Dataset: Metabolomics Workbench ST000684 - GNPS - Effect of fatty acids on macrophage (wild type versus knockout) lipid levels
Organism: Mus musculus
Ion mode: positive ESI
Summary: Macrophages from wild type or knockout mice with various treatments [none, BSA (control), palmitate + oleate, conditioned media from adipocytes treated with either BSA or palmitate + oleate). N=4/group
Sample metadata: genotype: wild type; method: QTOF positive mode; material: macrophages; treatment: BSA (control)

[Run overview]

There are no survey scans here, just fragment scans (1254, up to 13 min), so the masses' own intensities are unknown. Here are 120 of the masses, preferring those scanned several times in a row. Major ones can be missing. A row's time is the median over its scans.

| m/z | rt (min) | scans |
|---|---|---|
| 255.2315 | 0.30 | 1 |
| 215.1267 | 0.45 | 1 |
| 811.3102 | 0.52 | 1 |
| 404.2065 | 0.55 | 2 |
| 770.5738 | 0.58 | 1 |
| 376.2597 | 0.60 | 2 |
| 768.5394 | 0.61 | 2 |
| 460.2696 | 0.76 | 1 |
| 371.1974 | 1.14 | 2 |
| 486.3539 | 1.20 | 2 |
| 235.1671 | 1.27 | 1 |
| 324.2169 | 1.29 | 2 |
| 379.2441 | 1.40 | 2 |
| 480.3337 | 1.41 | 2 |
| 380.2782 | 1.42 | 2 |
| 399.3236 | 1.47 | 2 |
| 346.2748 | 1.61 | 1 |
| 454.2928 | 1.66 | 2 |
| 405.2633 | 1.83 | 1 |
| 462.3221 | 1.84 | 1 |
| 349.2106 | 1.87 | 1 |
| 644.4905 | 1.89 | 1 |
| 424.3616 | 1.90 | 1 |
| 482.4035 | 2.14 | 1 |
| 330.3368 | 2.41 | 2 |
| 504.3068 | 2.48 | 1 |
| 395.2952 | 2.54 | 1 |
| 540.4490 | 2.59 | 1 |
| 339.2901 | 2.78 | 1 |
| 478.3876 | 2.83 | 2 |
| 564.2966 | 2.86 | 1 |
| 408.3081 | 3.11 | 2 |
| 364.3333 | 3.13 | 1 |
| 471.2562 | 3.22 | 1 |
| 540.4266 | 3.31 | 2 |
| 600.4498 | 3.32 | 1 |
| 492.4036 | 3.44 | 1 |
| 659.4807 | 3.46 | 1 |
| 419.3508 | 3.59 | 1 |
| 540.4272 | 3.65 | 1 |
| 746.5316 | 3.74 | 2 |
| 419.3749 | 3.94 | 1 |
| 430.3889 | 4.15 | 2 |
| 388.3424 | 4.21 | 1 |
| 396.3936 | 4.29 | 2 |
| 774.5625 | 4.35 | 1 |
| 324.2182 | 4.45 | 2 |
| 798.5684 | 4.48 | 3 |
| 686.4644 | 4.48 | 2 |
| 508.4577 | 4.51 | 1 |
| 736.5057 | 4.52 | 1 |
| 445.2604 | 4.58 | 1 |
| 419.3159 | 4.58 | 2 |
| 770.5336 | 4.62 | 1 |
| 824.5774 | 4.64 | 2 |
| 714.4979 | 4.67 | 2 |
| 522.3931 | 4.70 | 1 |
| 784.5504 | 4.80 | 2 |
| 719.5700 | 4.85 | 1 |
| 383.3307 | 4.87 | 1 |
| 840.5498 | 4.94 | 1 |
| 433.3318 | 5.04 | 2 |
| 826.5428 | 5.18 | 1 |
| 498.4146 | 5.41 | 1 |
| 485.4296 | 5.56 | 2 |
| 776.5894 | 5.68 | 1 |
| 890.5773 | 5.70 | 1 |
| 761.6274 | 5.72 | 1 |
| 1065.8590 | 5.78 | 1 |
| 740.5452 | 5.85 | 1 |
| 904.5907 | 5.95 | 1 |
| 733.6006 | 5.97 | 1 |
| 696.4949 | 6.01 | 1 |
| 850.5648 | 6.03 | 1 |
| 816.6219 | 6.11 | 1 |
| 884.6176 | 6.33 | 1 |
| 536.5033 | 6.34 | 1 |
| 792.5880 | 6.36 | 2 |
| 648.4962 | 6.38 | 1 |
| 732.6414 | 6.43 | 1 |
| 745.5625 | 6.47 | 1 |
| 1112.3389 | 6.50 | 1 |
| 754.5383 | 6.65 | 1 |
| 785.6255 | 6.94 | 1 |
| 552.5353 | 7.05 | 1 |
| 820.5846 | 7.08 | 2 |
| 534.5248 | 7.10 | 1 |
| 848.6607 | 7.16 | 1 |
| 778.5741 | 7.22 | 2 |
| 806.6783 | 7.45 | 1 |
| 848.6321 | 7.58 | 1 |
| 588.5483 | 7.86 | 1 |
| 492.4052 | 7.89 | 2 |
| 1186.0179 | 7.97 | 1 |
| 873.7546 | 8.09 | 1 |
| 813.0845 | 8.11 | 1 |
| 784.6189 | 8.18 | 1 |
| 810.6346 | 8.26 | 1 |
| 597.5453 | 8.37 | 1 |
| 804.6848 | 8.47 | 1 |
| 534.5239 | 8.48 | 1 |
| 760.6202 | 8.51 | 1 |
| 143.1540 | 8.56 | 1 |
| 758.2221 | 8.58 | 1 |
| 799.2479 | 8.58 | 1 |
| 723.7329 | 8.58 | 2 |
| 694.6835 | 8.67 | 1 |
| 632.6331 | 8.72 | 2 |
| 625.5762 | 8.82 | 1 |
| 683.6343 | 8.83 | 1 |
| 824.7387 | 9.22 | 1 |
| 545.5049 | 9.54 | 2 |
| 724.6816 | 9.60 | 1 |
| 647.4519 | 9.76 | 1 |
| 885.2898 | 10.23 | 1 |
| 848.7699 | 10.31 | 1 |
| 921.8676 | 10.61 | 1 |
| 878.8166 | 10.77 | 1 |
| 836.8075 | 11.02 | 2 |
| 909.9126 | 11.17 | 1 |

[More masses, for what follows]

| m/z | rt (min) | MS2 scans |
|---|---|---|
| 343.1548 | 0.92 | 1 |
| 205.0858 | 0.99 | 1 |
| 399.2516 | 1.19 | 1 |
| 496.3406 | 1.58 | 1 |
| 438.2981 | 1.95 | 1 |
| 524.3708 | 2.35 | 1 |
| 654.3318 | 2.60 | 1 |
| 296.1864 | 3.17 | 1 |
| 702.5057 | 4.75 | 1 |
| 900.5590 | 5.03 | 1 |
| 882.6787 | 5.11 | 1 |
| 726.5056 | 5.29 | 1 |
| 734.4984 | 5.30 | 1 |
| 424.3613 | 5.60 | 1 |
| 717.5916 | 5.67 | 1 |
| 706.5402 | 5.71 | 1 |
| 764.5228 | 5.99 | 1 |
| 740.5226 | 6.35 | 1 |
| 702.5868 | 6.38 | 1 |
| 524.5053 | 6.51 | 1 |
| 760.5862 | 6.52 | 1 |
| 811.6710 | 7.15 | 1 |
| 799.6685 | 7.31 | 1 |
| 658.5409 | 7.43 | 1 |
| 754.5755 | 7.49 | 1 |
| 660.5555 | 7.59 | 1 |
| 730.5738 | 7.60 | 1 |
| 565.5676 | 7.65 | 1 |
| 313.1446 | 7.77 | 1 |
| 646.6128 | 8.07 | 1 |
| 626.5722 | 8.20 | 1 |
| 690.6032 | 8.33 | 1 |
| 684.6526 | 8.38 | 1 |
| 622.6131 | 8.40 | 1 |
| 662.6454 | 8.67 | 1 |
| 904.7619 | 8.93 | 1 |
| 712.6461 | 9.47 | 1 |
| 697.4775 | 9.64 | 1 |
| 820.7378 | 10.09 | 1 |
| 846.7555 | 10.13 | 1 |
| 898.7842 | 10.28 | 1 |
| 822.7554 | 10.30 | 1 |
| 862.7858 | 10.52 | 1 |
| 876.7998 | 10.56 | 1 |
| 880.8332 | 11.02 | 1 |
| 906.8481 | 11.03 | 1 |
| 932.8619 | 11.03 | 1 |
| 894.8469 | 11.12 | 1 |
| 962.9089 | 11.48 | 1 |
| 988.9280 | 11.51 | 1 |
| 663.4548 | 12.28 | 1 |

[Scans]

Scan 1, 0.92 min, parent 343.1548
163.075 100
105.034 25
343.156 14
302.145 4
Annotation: [M+H]+ of C20H22O5; best candidate, uncertain: Di(propylene glycol) dibenzoate, CC(COCC(C)OC(=O)c1ccccc1)OC(=O)c1ccccc1. Class: Benzene and substituted derivatives.
Ranked candidates for C20H22O5 [M+H]+: 69% Di(propylene glycol) dibenzoate, CC(COCC(C)OC(=O)c1ccccc1)OC(=O)c1ccccc1; 9% 2-(2-benzoyloxypropoxy)propyl benzoate, CC(COC(=O)c1ccccc1)OCC(C)OC(=O)c1ccccc1; 8% 3-(3-benzoyloxypropoxy)propyl benzoate, O=C(OCCCOCCCOC(=O)c1ccccc1)c1ccccc1; 8% 2-(1-benzoyloxypropan-2-yloxy)propyl benzoate, CC(COC(=O)c1ccccc1)OC(C)COC(=O)c1ccccc1; 6% not listed

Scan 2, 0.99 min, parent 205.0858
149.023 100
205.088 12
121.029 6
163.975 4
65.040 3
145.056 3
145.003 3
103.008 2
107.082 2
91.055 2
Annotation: [M+H-H2O]+ of C12H14O4; best candidate, uncertain: Monobutyl phthalate, CCCCOC(=O)c1ccccc1C(=O)O. This scan alone may not settle the call.
Ranked candidates for C12H14O4 [M+H-H2O]+: 53% Monobutyl phthalate, CCCCOC(=O)c1ccccc1C(=O)O; 47% not listed

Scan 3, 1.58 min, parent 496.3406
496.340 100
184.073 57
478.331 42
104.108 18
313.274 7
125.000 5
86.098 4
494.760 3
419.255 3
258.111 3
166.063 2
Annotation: Lipid: LPC 16:0 (C24H50NO7P, [M+H]+).

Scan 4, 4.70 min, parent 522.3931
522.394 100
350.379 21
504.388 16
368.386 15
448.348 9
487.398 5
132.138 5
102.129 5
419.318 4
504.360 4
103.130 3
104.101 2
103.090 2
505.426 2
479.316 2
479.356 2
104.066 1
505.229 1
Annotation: A weak lead: LPE O-22:1, C27H56NO6P, [M+H]+.

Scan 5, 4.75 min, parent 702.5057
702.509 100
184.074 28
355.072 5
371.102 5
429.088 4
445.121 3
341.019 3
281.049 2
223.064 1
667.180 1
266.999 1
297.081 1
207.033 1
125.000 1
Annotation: [M+H]+ of PC 30:2, C38H72NO8P (rule-based lipid annotation). Sum composition; the individual chains are not resolved.

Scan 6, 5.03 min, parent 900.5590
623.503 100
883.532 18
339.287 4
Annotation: Lipid: PI 38:6 (C47H79O13P, [M+NH4]+).

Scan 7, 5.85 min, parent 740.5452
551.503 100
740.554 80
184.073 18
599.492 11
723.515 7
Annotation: [M+NH4]+ of PG 32:0, C38H75O10P (rule-based lipid annotation).

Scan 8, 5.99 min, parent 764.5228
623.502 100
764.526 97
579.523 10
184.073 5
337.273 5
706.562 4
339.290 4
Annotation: [M+H]+ of PE 38:6, C43H74NO8P (rule-based lipid annotation). Sum composition; the individual chains are not resolved.

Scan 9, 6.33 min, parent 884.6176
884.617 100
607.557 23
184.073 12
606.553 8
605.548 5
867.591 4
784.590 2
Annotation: Lipid: PC 44:9 (C52H86NO8P, [M+H]+). Only the total of carbons and double bonds is known.

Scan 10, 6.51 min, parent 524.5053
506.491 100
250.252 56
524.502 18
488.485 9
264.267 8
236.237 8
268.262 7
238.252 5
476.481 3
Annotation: A weak lead: Cer 33:1;O2, C33H65NO3, [M+H]+.

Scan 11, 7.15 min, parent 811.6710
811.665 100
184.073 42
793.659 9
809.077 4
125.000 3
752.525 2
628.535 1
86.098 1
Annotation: [M+H]+ of SM 42:3;O2, C47H91N2O6P (rule-based lipid annotation). Sum composition; the individual chains are not resolved.

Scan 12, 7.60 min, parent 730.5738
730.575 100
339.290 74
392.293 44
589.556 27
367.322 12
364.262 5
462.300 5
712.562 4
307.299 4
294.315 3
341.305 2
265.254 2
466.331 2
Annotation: A weak lead: PE O-36:2, C41H80NO7P, [M+H]+.

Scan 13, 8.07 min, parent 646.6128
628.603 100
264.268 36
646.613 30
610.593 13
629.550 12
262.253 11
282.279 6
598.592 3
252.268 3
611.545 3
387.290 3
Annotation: ceramide; Cer 42:3;O2; C42H79NO3; [M+H]+. Only the total of carbons and double bonds is known.

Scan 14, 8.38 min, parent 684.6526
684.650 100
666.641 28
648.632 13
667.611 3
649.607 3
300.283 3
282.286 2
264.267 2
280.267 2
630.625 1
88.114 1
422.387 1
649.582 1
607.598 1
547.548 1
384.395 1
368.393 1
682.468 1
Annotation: A weak lead: Cer 42:0;O4, C42H85NO5, [M+H]+.

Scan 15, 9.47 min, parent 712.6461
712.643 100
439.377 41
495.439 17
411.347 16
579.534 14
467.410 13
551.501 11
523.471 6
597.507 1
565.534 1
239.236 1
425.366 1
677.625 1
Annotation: triacylglycerol; TG 40:0; C43H82O6; [M+NH4]+.

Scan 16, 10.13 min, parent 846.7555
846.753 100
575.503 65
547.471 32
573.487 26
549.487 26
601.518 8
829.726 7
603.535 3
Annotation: triacylglycerol; TG 50:3; C53H96O6; [M+NH4]+. Sum composition; the individual chains are not resolved.

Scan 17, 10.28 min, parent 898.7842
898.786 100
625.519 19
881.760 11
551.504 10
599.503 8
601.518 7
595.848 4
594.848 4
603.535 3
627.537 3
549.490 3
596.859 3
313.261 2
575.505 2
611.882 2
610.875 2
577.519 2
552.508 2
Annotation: [M+NH4]+ of TG 54:5, C57H100O6 (rule-based lipid annotation).

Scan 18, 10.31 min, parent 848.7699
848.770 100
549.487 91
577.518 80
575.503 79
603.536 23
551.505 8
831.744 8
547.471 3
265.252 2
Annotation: Lipid: TG 50:2 (C53H98O6, [M+NH4]+).

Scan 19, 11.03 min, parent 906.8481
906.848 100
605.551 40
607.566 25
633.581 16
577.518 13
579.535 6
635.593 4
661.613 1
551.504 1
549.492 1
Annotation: [M+NH4]+ of TG 54:1, C57H108O6 (rule-based lipid annotation).

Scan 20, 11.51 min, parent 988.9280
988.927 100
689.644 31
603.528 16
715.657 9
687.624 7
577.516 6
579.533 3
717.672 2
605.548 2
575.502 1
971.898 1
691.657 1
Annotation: Lipid: TG 60:2 (C63H118O6, [M+NH4]+).

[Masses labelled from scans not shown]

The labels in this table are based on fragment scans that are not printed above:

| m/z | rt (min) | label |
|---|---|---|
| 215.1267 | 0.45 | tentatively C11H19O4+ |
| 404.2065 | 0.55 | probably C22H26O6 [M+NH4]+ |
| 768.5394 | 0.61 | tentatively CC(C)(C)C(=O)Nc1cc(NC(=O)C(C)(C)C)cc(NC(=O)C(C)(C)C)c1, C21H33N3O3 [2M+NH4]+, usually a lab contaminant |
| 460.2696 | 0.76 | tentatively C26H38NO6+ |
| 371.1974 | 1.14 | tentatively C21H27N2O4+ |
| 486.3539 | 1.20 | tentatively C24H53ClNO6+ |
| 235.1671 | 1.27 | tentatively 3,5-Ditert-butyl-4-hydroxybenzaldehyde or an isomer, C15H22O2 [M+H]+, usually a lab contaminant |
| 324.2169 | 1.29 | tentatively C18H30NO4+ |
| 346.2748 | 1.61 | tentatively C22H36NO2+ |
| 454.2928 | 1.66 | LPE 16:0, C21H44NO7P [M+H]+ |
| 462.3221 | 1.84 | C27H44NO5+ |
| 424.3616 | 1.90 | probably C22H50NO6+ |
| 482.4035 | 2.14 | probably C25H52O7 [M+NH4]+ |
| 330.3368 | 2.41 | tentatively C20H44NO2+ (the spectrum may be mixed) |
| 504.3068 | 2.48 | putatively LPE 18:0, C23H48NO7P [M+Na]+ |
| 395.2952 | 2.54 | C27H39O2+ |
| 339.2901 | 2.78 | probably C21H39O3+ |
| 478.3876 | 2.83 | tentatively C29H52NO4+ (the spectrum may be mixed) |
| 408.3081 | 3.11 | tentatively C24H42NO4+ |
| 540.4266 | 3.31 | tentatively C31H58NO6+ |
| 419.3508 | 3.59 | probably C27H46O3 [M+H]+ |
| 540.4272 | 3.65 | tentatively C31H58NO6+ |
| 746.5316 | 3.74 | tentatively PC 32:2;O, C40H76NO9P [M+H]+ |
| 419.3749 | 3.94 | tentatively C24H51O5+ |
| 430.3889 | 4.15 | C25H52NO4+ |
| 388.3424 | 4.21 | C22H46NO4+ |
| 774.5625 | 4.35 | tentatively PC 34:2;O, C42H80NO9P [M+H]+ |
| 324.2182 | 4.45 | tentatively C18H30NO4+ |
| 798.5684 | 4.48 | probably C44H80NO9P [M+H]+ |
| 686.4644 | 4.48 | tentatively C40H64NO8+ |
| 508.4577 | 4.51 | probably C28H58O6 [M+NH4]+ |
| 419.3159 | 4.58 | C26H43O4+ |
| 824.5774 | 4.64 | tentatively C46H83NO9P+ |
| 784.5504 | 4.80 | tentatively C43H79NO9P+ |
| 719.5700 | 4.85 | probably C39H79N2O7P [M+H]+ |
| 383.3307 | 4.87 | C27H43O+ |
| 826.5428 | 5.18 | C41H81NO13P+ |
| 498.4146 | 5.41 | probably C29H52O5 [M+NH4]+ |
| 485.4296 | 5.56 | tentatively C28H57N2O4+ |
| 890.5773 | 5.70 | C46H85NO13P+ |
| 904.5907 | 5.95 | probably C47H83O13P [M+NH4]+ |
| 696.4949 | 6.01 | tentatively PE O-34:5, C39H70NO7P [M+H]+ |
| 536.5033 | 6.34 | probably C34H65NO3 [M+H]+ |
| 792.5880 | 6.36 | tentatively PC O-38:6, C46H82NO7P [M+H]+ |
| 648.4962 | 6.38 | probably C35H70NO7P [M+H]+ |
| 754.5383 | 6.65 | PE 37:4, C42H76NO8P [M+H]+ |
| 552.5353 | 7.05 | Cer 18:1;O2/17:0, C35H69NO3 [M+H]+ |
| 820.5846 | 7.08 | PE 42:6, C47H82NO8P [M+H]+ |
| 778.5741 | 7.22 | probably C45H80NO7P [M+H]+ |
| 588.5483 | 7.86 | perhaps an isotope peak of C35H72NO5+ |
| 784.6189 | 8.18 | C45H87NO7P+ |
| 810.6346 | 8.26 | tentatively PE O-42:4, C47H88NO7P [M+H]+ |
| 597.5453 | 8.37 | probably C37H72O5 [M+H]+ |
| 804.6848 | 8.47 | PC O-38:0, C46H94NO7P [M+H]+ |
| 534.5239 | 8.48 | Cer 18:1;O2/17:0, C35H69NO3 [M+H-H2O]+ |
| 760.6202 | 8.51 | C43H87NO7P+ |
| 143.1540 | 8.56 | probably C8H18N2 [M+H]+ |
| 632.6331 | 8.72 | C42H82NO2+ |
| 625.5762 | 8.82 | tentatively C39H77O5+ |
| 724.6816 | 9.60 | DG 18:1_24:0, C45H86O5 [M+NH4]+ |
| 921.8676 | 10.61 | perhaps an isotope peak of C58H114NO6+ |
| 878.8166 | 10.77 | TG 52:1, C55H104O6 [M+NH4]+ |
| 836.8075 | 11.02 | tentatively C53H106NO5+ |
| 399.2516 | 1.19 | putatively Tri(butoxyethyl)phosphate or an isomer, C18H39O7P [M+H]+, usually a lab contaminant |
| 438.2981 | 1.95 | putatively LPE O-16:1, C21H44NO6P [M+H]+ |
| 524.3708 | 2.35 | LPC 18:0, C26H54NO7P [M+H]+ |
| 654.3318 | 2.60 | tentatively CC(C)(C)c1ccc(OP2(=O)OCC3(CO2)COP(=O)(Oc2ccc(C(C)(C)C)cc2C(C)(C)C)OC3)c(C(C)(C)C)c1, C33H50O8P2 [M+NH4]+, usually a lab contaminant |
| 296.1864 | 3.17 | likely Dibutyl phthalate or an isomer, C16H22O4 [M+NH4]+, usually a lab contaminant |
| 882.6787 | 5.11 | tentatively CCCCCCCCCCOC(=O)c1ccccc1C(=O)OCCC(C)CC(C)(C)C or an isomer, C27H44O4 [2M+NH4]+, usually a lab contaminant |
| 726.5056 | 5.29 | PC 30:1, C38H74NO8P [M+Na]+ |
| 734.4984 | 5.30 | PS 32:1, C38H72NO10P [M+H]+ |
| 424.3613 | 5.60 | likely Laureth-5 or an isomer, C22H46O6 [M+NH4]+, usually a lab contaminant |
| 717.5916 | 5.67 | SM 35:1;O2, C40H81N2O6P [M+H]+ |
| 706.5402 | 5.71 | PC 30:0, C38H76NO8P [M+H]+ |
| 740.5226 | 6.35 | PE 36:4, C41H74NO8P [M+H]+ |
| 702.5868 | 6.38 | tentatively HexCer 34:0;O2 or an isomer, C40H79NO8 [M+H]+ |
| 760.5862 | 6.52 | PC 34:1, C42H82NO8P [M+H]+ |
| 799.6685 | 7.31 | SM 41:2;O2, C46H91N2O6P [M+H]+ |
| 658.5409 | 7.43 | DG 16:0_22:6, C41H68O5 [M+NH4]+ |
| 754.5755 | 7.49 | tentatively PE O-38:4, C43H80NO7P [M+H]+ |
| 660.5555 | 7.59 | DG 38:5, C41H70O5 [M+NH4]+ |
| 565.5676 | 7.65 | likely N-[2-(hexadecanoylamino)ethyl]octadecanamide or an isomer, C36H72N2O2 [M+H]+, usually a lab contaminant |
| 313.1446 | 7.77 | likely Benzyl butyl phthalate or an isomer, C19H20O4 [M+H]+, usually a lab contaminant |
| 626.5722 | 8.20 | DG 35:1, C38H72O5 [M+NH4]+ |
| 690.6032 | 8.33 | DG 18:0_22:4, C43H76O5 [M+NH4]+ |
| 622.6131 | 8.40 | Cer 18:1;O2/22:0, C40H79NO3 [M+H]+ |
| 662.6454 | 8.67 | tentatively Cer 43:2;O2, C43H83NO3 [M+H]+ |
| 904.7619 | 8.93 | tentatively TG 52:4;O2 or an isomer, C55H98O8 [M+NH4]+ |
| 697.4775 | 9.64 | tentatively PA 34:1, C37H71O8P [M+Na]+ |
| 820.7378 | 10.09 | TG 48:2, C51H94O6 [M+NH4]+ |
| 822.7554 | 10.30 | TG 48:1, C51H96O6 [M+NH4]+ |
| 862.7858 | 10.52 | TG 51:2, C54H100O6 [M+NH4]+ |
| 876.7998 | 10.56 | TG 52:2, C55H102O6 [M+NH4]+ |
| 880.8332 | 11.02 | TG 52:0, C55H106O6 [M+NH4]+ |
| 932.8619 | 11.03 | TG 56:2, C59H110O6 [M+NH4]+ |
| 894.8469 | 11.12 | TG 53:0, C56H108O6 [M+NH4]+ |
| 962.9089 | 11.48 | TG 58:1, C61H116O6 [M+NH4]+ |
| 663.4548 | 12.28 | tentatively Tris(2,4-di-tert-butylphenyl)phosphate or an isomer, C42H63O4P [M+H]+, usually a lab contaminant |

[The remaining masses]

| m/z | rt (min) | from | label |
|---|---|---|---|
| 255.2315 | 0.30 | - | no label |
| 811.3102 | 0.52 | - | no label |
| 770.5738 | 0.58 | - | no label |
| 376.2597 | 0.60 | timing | probably [M+H]+ of the molecule that gives 768.5394 (C21H33N3O3), usually a lab contaminant |
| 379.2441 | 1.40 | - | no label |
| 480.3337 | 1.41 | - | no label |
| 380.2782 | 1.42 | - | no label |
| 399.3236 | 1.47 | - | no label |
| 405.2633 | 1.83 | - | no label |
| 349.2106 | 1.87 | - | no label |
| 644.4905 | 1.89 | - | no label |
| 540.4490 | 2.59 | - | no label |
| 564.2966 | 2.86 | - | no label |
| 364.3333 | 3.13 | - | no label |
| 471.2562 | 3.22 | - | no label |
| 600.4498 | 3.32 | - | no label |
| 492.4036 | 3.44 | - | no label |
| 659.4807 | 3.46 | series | likely an ethoxylated polymer, one of a series 44.026 Da apart in neutral mass |
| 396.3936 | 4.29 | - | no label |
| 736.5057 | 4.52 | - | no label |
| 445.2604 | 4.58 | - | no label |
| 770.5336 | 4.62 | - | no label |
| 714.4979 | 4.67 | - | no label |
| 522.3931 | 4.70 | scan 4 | tentatively LPE O-22:1, C27H56NO6P [M+H]+ |
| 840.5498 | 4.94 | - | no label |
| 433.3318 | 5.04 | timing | probably [M+H]+ of the molecule that gives 882.6787 (C27H44O4), usually a lab contaminant |
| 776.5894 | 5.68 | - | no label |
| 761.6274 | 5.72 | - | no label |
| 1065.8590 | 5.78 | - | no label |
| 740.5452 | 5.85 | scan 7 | PG 32:0 or its isomer BMP, C38H75O10P [M+NH4]+ |
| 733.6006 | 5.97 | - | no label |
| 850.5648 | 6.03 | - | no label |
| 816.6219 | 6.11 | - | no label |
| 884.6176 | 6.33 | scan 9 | PC 44:9, C52H86NO8P [M+H]+ |
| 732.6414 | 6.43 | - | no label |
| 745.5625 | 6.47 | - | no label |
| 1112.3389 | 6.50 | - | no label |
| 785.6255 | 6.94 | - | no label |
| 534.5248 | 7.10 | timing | probably [M+H-H2O]+ of the molecule that gives 552.5353 (Cer 18:1;O2/17:0) |
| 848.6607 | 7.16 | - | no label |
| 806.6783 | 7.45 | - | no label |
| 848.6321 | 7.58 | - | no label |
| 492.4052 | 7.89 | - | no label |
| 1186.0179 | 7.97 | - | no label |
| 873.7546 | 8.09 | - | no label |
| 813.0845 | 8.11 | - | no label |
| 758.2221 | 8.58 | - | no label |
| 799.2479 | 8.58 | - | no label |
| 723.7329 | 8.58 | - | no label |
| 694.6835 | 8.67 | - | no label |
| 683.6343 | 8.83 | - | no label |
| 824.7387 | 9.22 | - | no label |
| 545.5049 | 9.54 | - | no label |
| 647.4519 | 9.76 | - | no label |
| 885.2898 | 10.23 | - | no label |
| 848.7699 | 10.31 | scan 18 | TG 50:2, C53H98O6 [M+NH4]+ |
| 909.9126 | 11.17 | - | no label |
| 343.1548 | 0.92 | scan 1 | tentatively Di(propylene glycol) dibenzoate, C20H22O5 [M+H]+, usually a lab contaminant |
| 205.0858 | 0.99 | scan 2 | tentatively Monobutyl phthalate, C12H14O4 [M+H-H2O]+, usually a lab contaminant |
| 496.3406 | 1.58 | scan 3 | LPC 16:0, C24H50NO7P [M+H]+ |
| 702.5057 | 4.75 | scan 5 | PC 30:2, C38H72NO8P [M+H]+ |
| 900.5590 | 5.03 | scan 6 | PI 38:6, C47H79O13P [M+NH4]+ |
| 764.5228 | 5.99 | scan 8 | PE 38:6, C43H74NO8P [M+H]+ |
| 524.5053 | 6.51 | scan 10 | tentatively Cer 33:1;O2, C33H65NO3 [M+H]+ |
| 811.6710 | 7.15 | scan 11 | SM 42:3;O2, C47H91N2O6P [M+H]+ |
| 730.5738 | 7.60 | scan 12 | tentatively PE O-36:2, C41H80NO7P [M+H]+ |
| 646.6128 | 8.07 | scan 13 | Cer 42:3;O2, C42H79NO3 [M+H]+ |
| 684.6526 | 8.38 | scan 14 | tentatively Cer 42:0;O4, C42H85NO5 [M+H]+ |
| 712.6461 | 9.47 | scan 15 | TG 40:0, C43H82O6 [M+NH4]+ |
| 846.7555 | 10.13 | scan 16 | TG 50:3, C53H96O6 [M+NH4]+ |
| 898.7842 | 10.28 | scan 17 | TG 54:5, C57H100O6 [M+NH4]+ |
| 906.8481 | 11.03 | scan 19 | TG 54:1, C57H108O6 [M+NH4]+ |
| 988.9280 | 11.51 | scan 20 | TG 60:2, C63H118O6 [M+NH4]+ |

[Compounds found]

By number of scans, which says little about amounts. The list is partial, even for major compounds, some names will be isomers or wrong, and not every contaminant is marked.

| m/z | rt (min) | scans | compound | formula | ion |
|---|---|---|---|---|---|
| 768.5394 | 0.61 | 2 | tentatively CC(C)(C)C(=O)Nc1cc(NC(=O)C(C)(C)C)cc(NC(=O)C(C)(C)C)c1, usually a lab contaminant | C21H33N3O3 | [2M+NH4]+ |
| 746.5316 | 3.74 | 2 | tentatively PC 32:2;O | C40H76NO9P | [M+H]+ |
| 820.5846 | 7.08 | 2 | PE 42:6 | C47H82NO8P | [M+H]+ |
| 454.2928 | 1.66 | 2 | LPE 16:0 | C21H44NO7P | [M+H]+ |
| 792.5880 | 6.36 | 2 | tentatively PC O-38:6 | C46H82NO7P | [M+H]+ |
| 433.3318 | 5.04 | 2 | tentatively CCCCCCCCCCOC(=O)c1ccccc1C(=O)OCCC(C)CC(C)(C)C or an isomer, usually a lab contaminant | C27H44O4 | probably [M+H]+ |
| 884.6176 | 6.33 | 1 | PC 44:9 | C52H86NO8P | [M+H]+ |
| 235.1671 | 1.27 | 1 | tentatively 3,5-Ditert-butyl-4-hydroxybenzaldehyde or an isomer, usually a lab contaminant | C15H22O2 | [M+H]+ |
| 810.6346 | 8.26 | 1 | tentatively PE O-42:4 | C47H88NO7P | [M+H]+ |
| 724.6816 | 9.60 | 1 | DG 18:1_24:0 | C45H86O5 | [M+NH4]+ |
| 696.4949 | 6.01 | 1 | tentatively PE O-34:5 | C39H70NO7P | [M+H]+ |
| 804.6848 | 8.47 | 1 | PC O-38:0 | C46H94NO7P | [M+H]+ |
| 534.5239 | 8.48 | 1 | Cer 18:1;O2/17:0 | C35H69NO3 | [M+H-H2O]+ |
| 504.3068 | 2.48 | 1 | putatively LPE 18:0 | C23H48NO7P | [M+Na]+ |
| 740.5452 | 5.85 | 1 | PG 32:0 or its isomer BMP | C38H75O10P | [M+NH4]+ |
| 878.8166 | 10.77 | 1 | TG 52:1 | C55H104O6 | [M+NH4]+ |
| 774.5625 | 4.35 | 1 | tentatively PC 34:2;O | C42H80NO9P | [M+H]+ |
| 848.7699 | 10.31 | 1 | TG 50:2 | C53H98O6 | [M+NH4]+ |
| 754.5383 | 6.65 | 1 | PE 37:4 | C42H76NO8P | [M+H]+ |
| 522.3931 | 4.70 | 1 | tentatively LPE O-22:1 | C27H56NO6P | [M+H]+ |
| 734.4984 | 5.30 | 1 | PS 32:1 | C38H72NO10P | [M+H]+ |
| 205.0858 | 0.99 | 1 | tentatively Monobutyl phthalate, usually a lab contaminant | C12H14O4 | [M+H-H2O]+ |
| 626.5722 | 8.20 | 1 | DG 35:1 | C38H72O5 | [M+NH4]+ |
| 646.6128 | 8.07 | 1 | Cer 42:3;O2 | C42H79NO3 | [M+H]+ |
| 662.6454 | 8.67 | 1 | tentatively Cer 43:2;O2 | C43H83NO3 | [M+H]+ |
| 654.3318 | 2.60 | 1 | tentatively CC(C)(C)c1ccc(OP2(=O)OCC3(CO2)COP(=O)(Oc2ccc(C(C)(C)C)cc2C(C)(C)C)OC3)c(C(C)(C)C)c1, usually a lab contaminant | C33H50O8P2 | [M+NH4]+ |
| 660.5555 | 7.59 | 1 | DG 38:5 | C41H70O5 | [M+NH4]+ |
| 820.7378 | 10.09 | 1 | TG 48:2 | C51H94O6 | [M+NH4]+ |
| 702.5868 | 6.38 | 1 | tentatively HexCer 34:0;O2 or an isomer | C40H79NO8 | [M+H]+ |
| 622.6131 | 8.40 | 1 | Cer 18:1;O2/22:0 | C40H79NO3 | [M+H]+ |
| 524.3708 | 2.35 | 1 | LPC 18:0 | C26H54NO7P | [M+H]+ |
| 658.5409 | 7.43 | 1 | DG 16:0_22:6 | C41H68O5 | [M+NH4]+ |
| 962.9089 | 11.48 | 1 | TG 58:1 | C61H116O6 | [M+NH4]+ |
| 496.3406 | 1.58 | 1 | LPC 16:0 | C24H50NO7P | [M+H]+ |
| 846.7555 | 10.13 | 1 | TG 50:3 | C53H96O6 | [M+NH4]+ |
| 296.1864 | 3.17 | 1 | likely Dibutyl phthalate or an isomer, usually a lab contaminant | C16H22O4 | [M+NH4]+ |
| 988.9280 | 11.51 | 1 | TG 60:2 | C63H118O6 | [M+NH4]+ |
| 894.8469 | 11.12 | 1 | TG 53:0 | C56H108O6 | [M+NH4]+ |
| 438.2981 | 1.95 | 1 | putatively LPE O-16:1 | C21H44NO6P | [M+H]+ |
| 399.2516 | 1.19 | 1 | putatively Tri(butoxyethyl)phosphate or an isomer, usually a lab contaminant | C18H39O7P | [M+H]+ |
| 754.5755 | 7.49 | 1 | tentatively PE O-38:4 | C43H80NO7P | [M+H]+ |
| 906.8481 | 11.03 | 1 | TG 54:1 | C57H108O6 | [M+NH4]+ |
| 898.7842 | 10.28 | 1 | TG 54:5 | C57H100O6 | [M+NH4]+ |
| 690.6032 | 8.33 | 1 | DG 18:0_22:4 | C43H76O5 | [M+NH4]+ |
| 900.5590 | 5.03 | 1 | PI 38:6 | C47H79O13P | [M+NH4]+ |
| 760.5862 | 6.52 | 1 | PC 34:1 | C42H82NO8P | [M+H]+ |
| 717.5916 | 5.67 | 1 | SM 35:1;O2 | C40H81N2O6P | [M+H]+ |
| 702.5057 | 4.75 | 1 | PC 30:2 | C38H72NO8P | [M+H]+ |
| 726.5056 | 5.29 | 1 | PC 30:1 | C38H74NO8P | [M+Na]+ |
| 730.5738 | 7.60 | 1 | tentatively PE O-36:2 | C41H80NO7P | [M+H]+ |
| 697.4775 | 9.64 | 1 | tentatively PA 34:1 | C37H71O8P | [M+Na]+ |
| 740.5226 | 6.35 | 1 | PE 36:4 | C41H74NO8P | [M+H]+ |
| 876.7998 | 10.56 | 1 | TG 52:2 | C55H102O6 | [M+NH4]+ |
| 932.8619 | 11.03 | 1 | TG 56:2 | C59H110O6 | [M+NH4]+ |
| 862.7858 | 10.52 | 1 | TG 51:2 | C54H100O6 | [M+NH4]+ |
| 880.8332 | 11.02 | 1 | TG 52:0 | C55H106O6 | [M+NH4]+ |
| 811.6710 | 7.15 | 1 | SM 42:3;O2 | C47H91N2O6P | [M+H]+ |
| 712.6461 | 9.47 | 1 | TG 40:0 | C43H82O6 | [M+NH4]+ |
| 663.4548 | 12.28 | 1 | tentatively Tris(2,4-di-tert-butylphenyl)phosphate or an isomer, usually a lab contaminant | C42H63O4P | [M+H]+ |
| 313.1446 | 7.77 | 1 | likely Benzyl butyl phthalate or an isomer, usually a lab contaminant | C19H20O4 | [M+H]+ |
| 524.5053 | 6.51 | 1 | tentatively Cer 33:1;O2 | C33H65NO3 | [M+H]+ |
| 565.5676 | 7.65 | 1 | likely N-[2-(hexadecanoylamino)ethyl]octadecanamide or an isomer, usually a lab contaminant | C36H72N2O2 | [M+H]+ |
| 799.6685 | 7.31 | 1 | SM 41:2;O2 | C46H91N2O6P | [M+H]+ |
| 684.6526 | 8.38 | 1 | tentatively Cer 42:0;O4 | C42H85NO5 | [M+H]+ |
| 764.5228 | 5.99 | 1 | PE 38:6 | C43H74NO8P | [M+H]+ |
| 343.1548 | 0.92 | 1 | tentatively Di(propylene glycol) dibenzoate, usually a lab contaminant | C20H22O5 | [M+H]+ |
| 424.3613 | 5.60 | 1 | likely Laureth-5 or an isomer, usually a lab contaminant | C22H46O6 | [M+NH4]+ |
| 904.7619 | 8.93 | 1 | tentatively TG 52:4;O2 or an isomer | C55H98O8 | [M+NH4]+ |
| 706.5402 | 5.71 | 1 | PC 30:0 | C38H76NO8P | [M+H]+ |
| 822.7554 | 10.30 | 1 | TG 48:1 | C51H96O6 | [M+NH4]+ |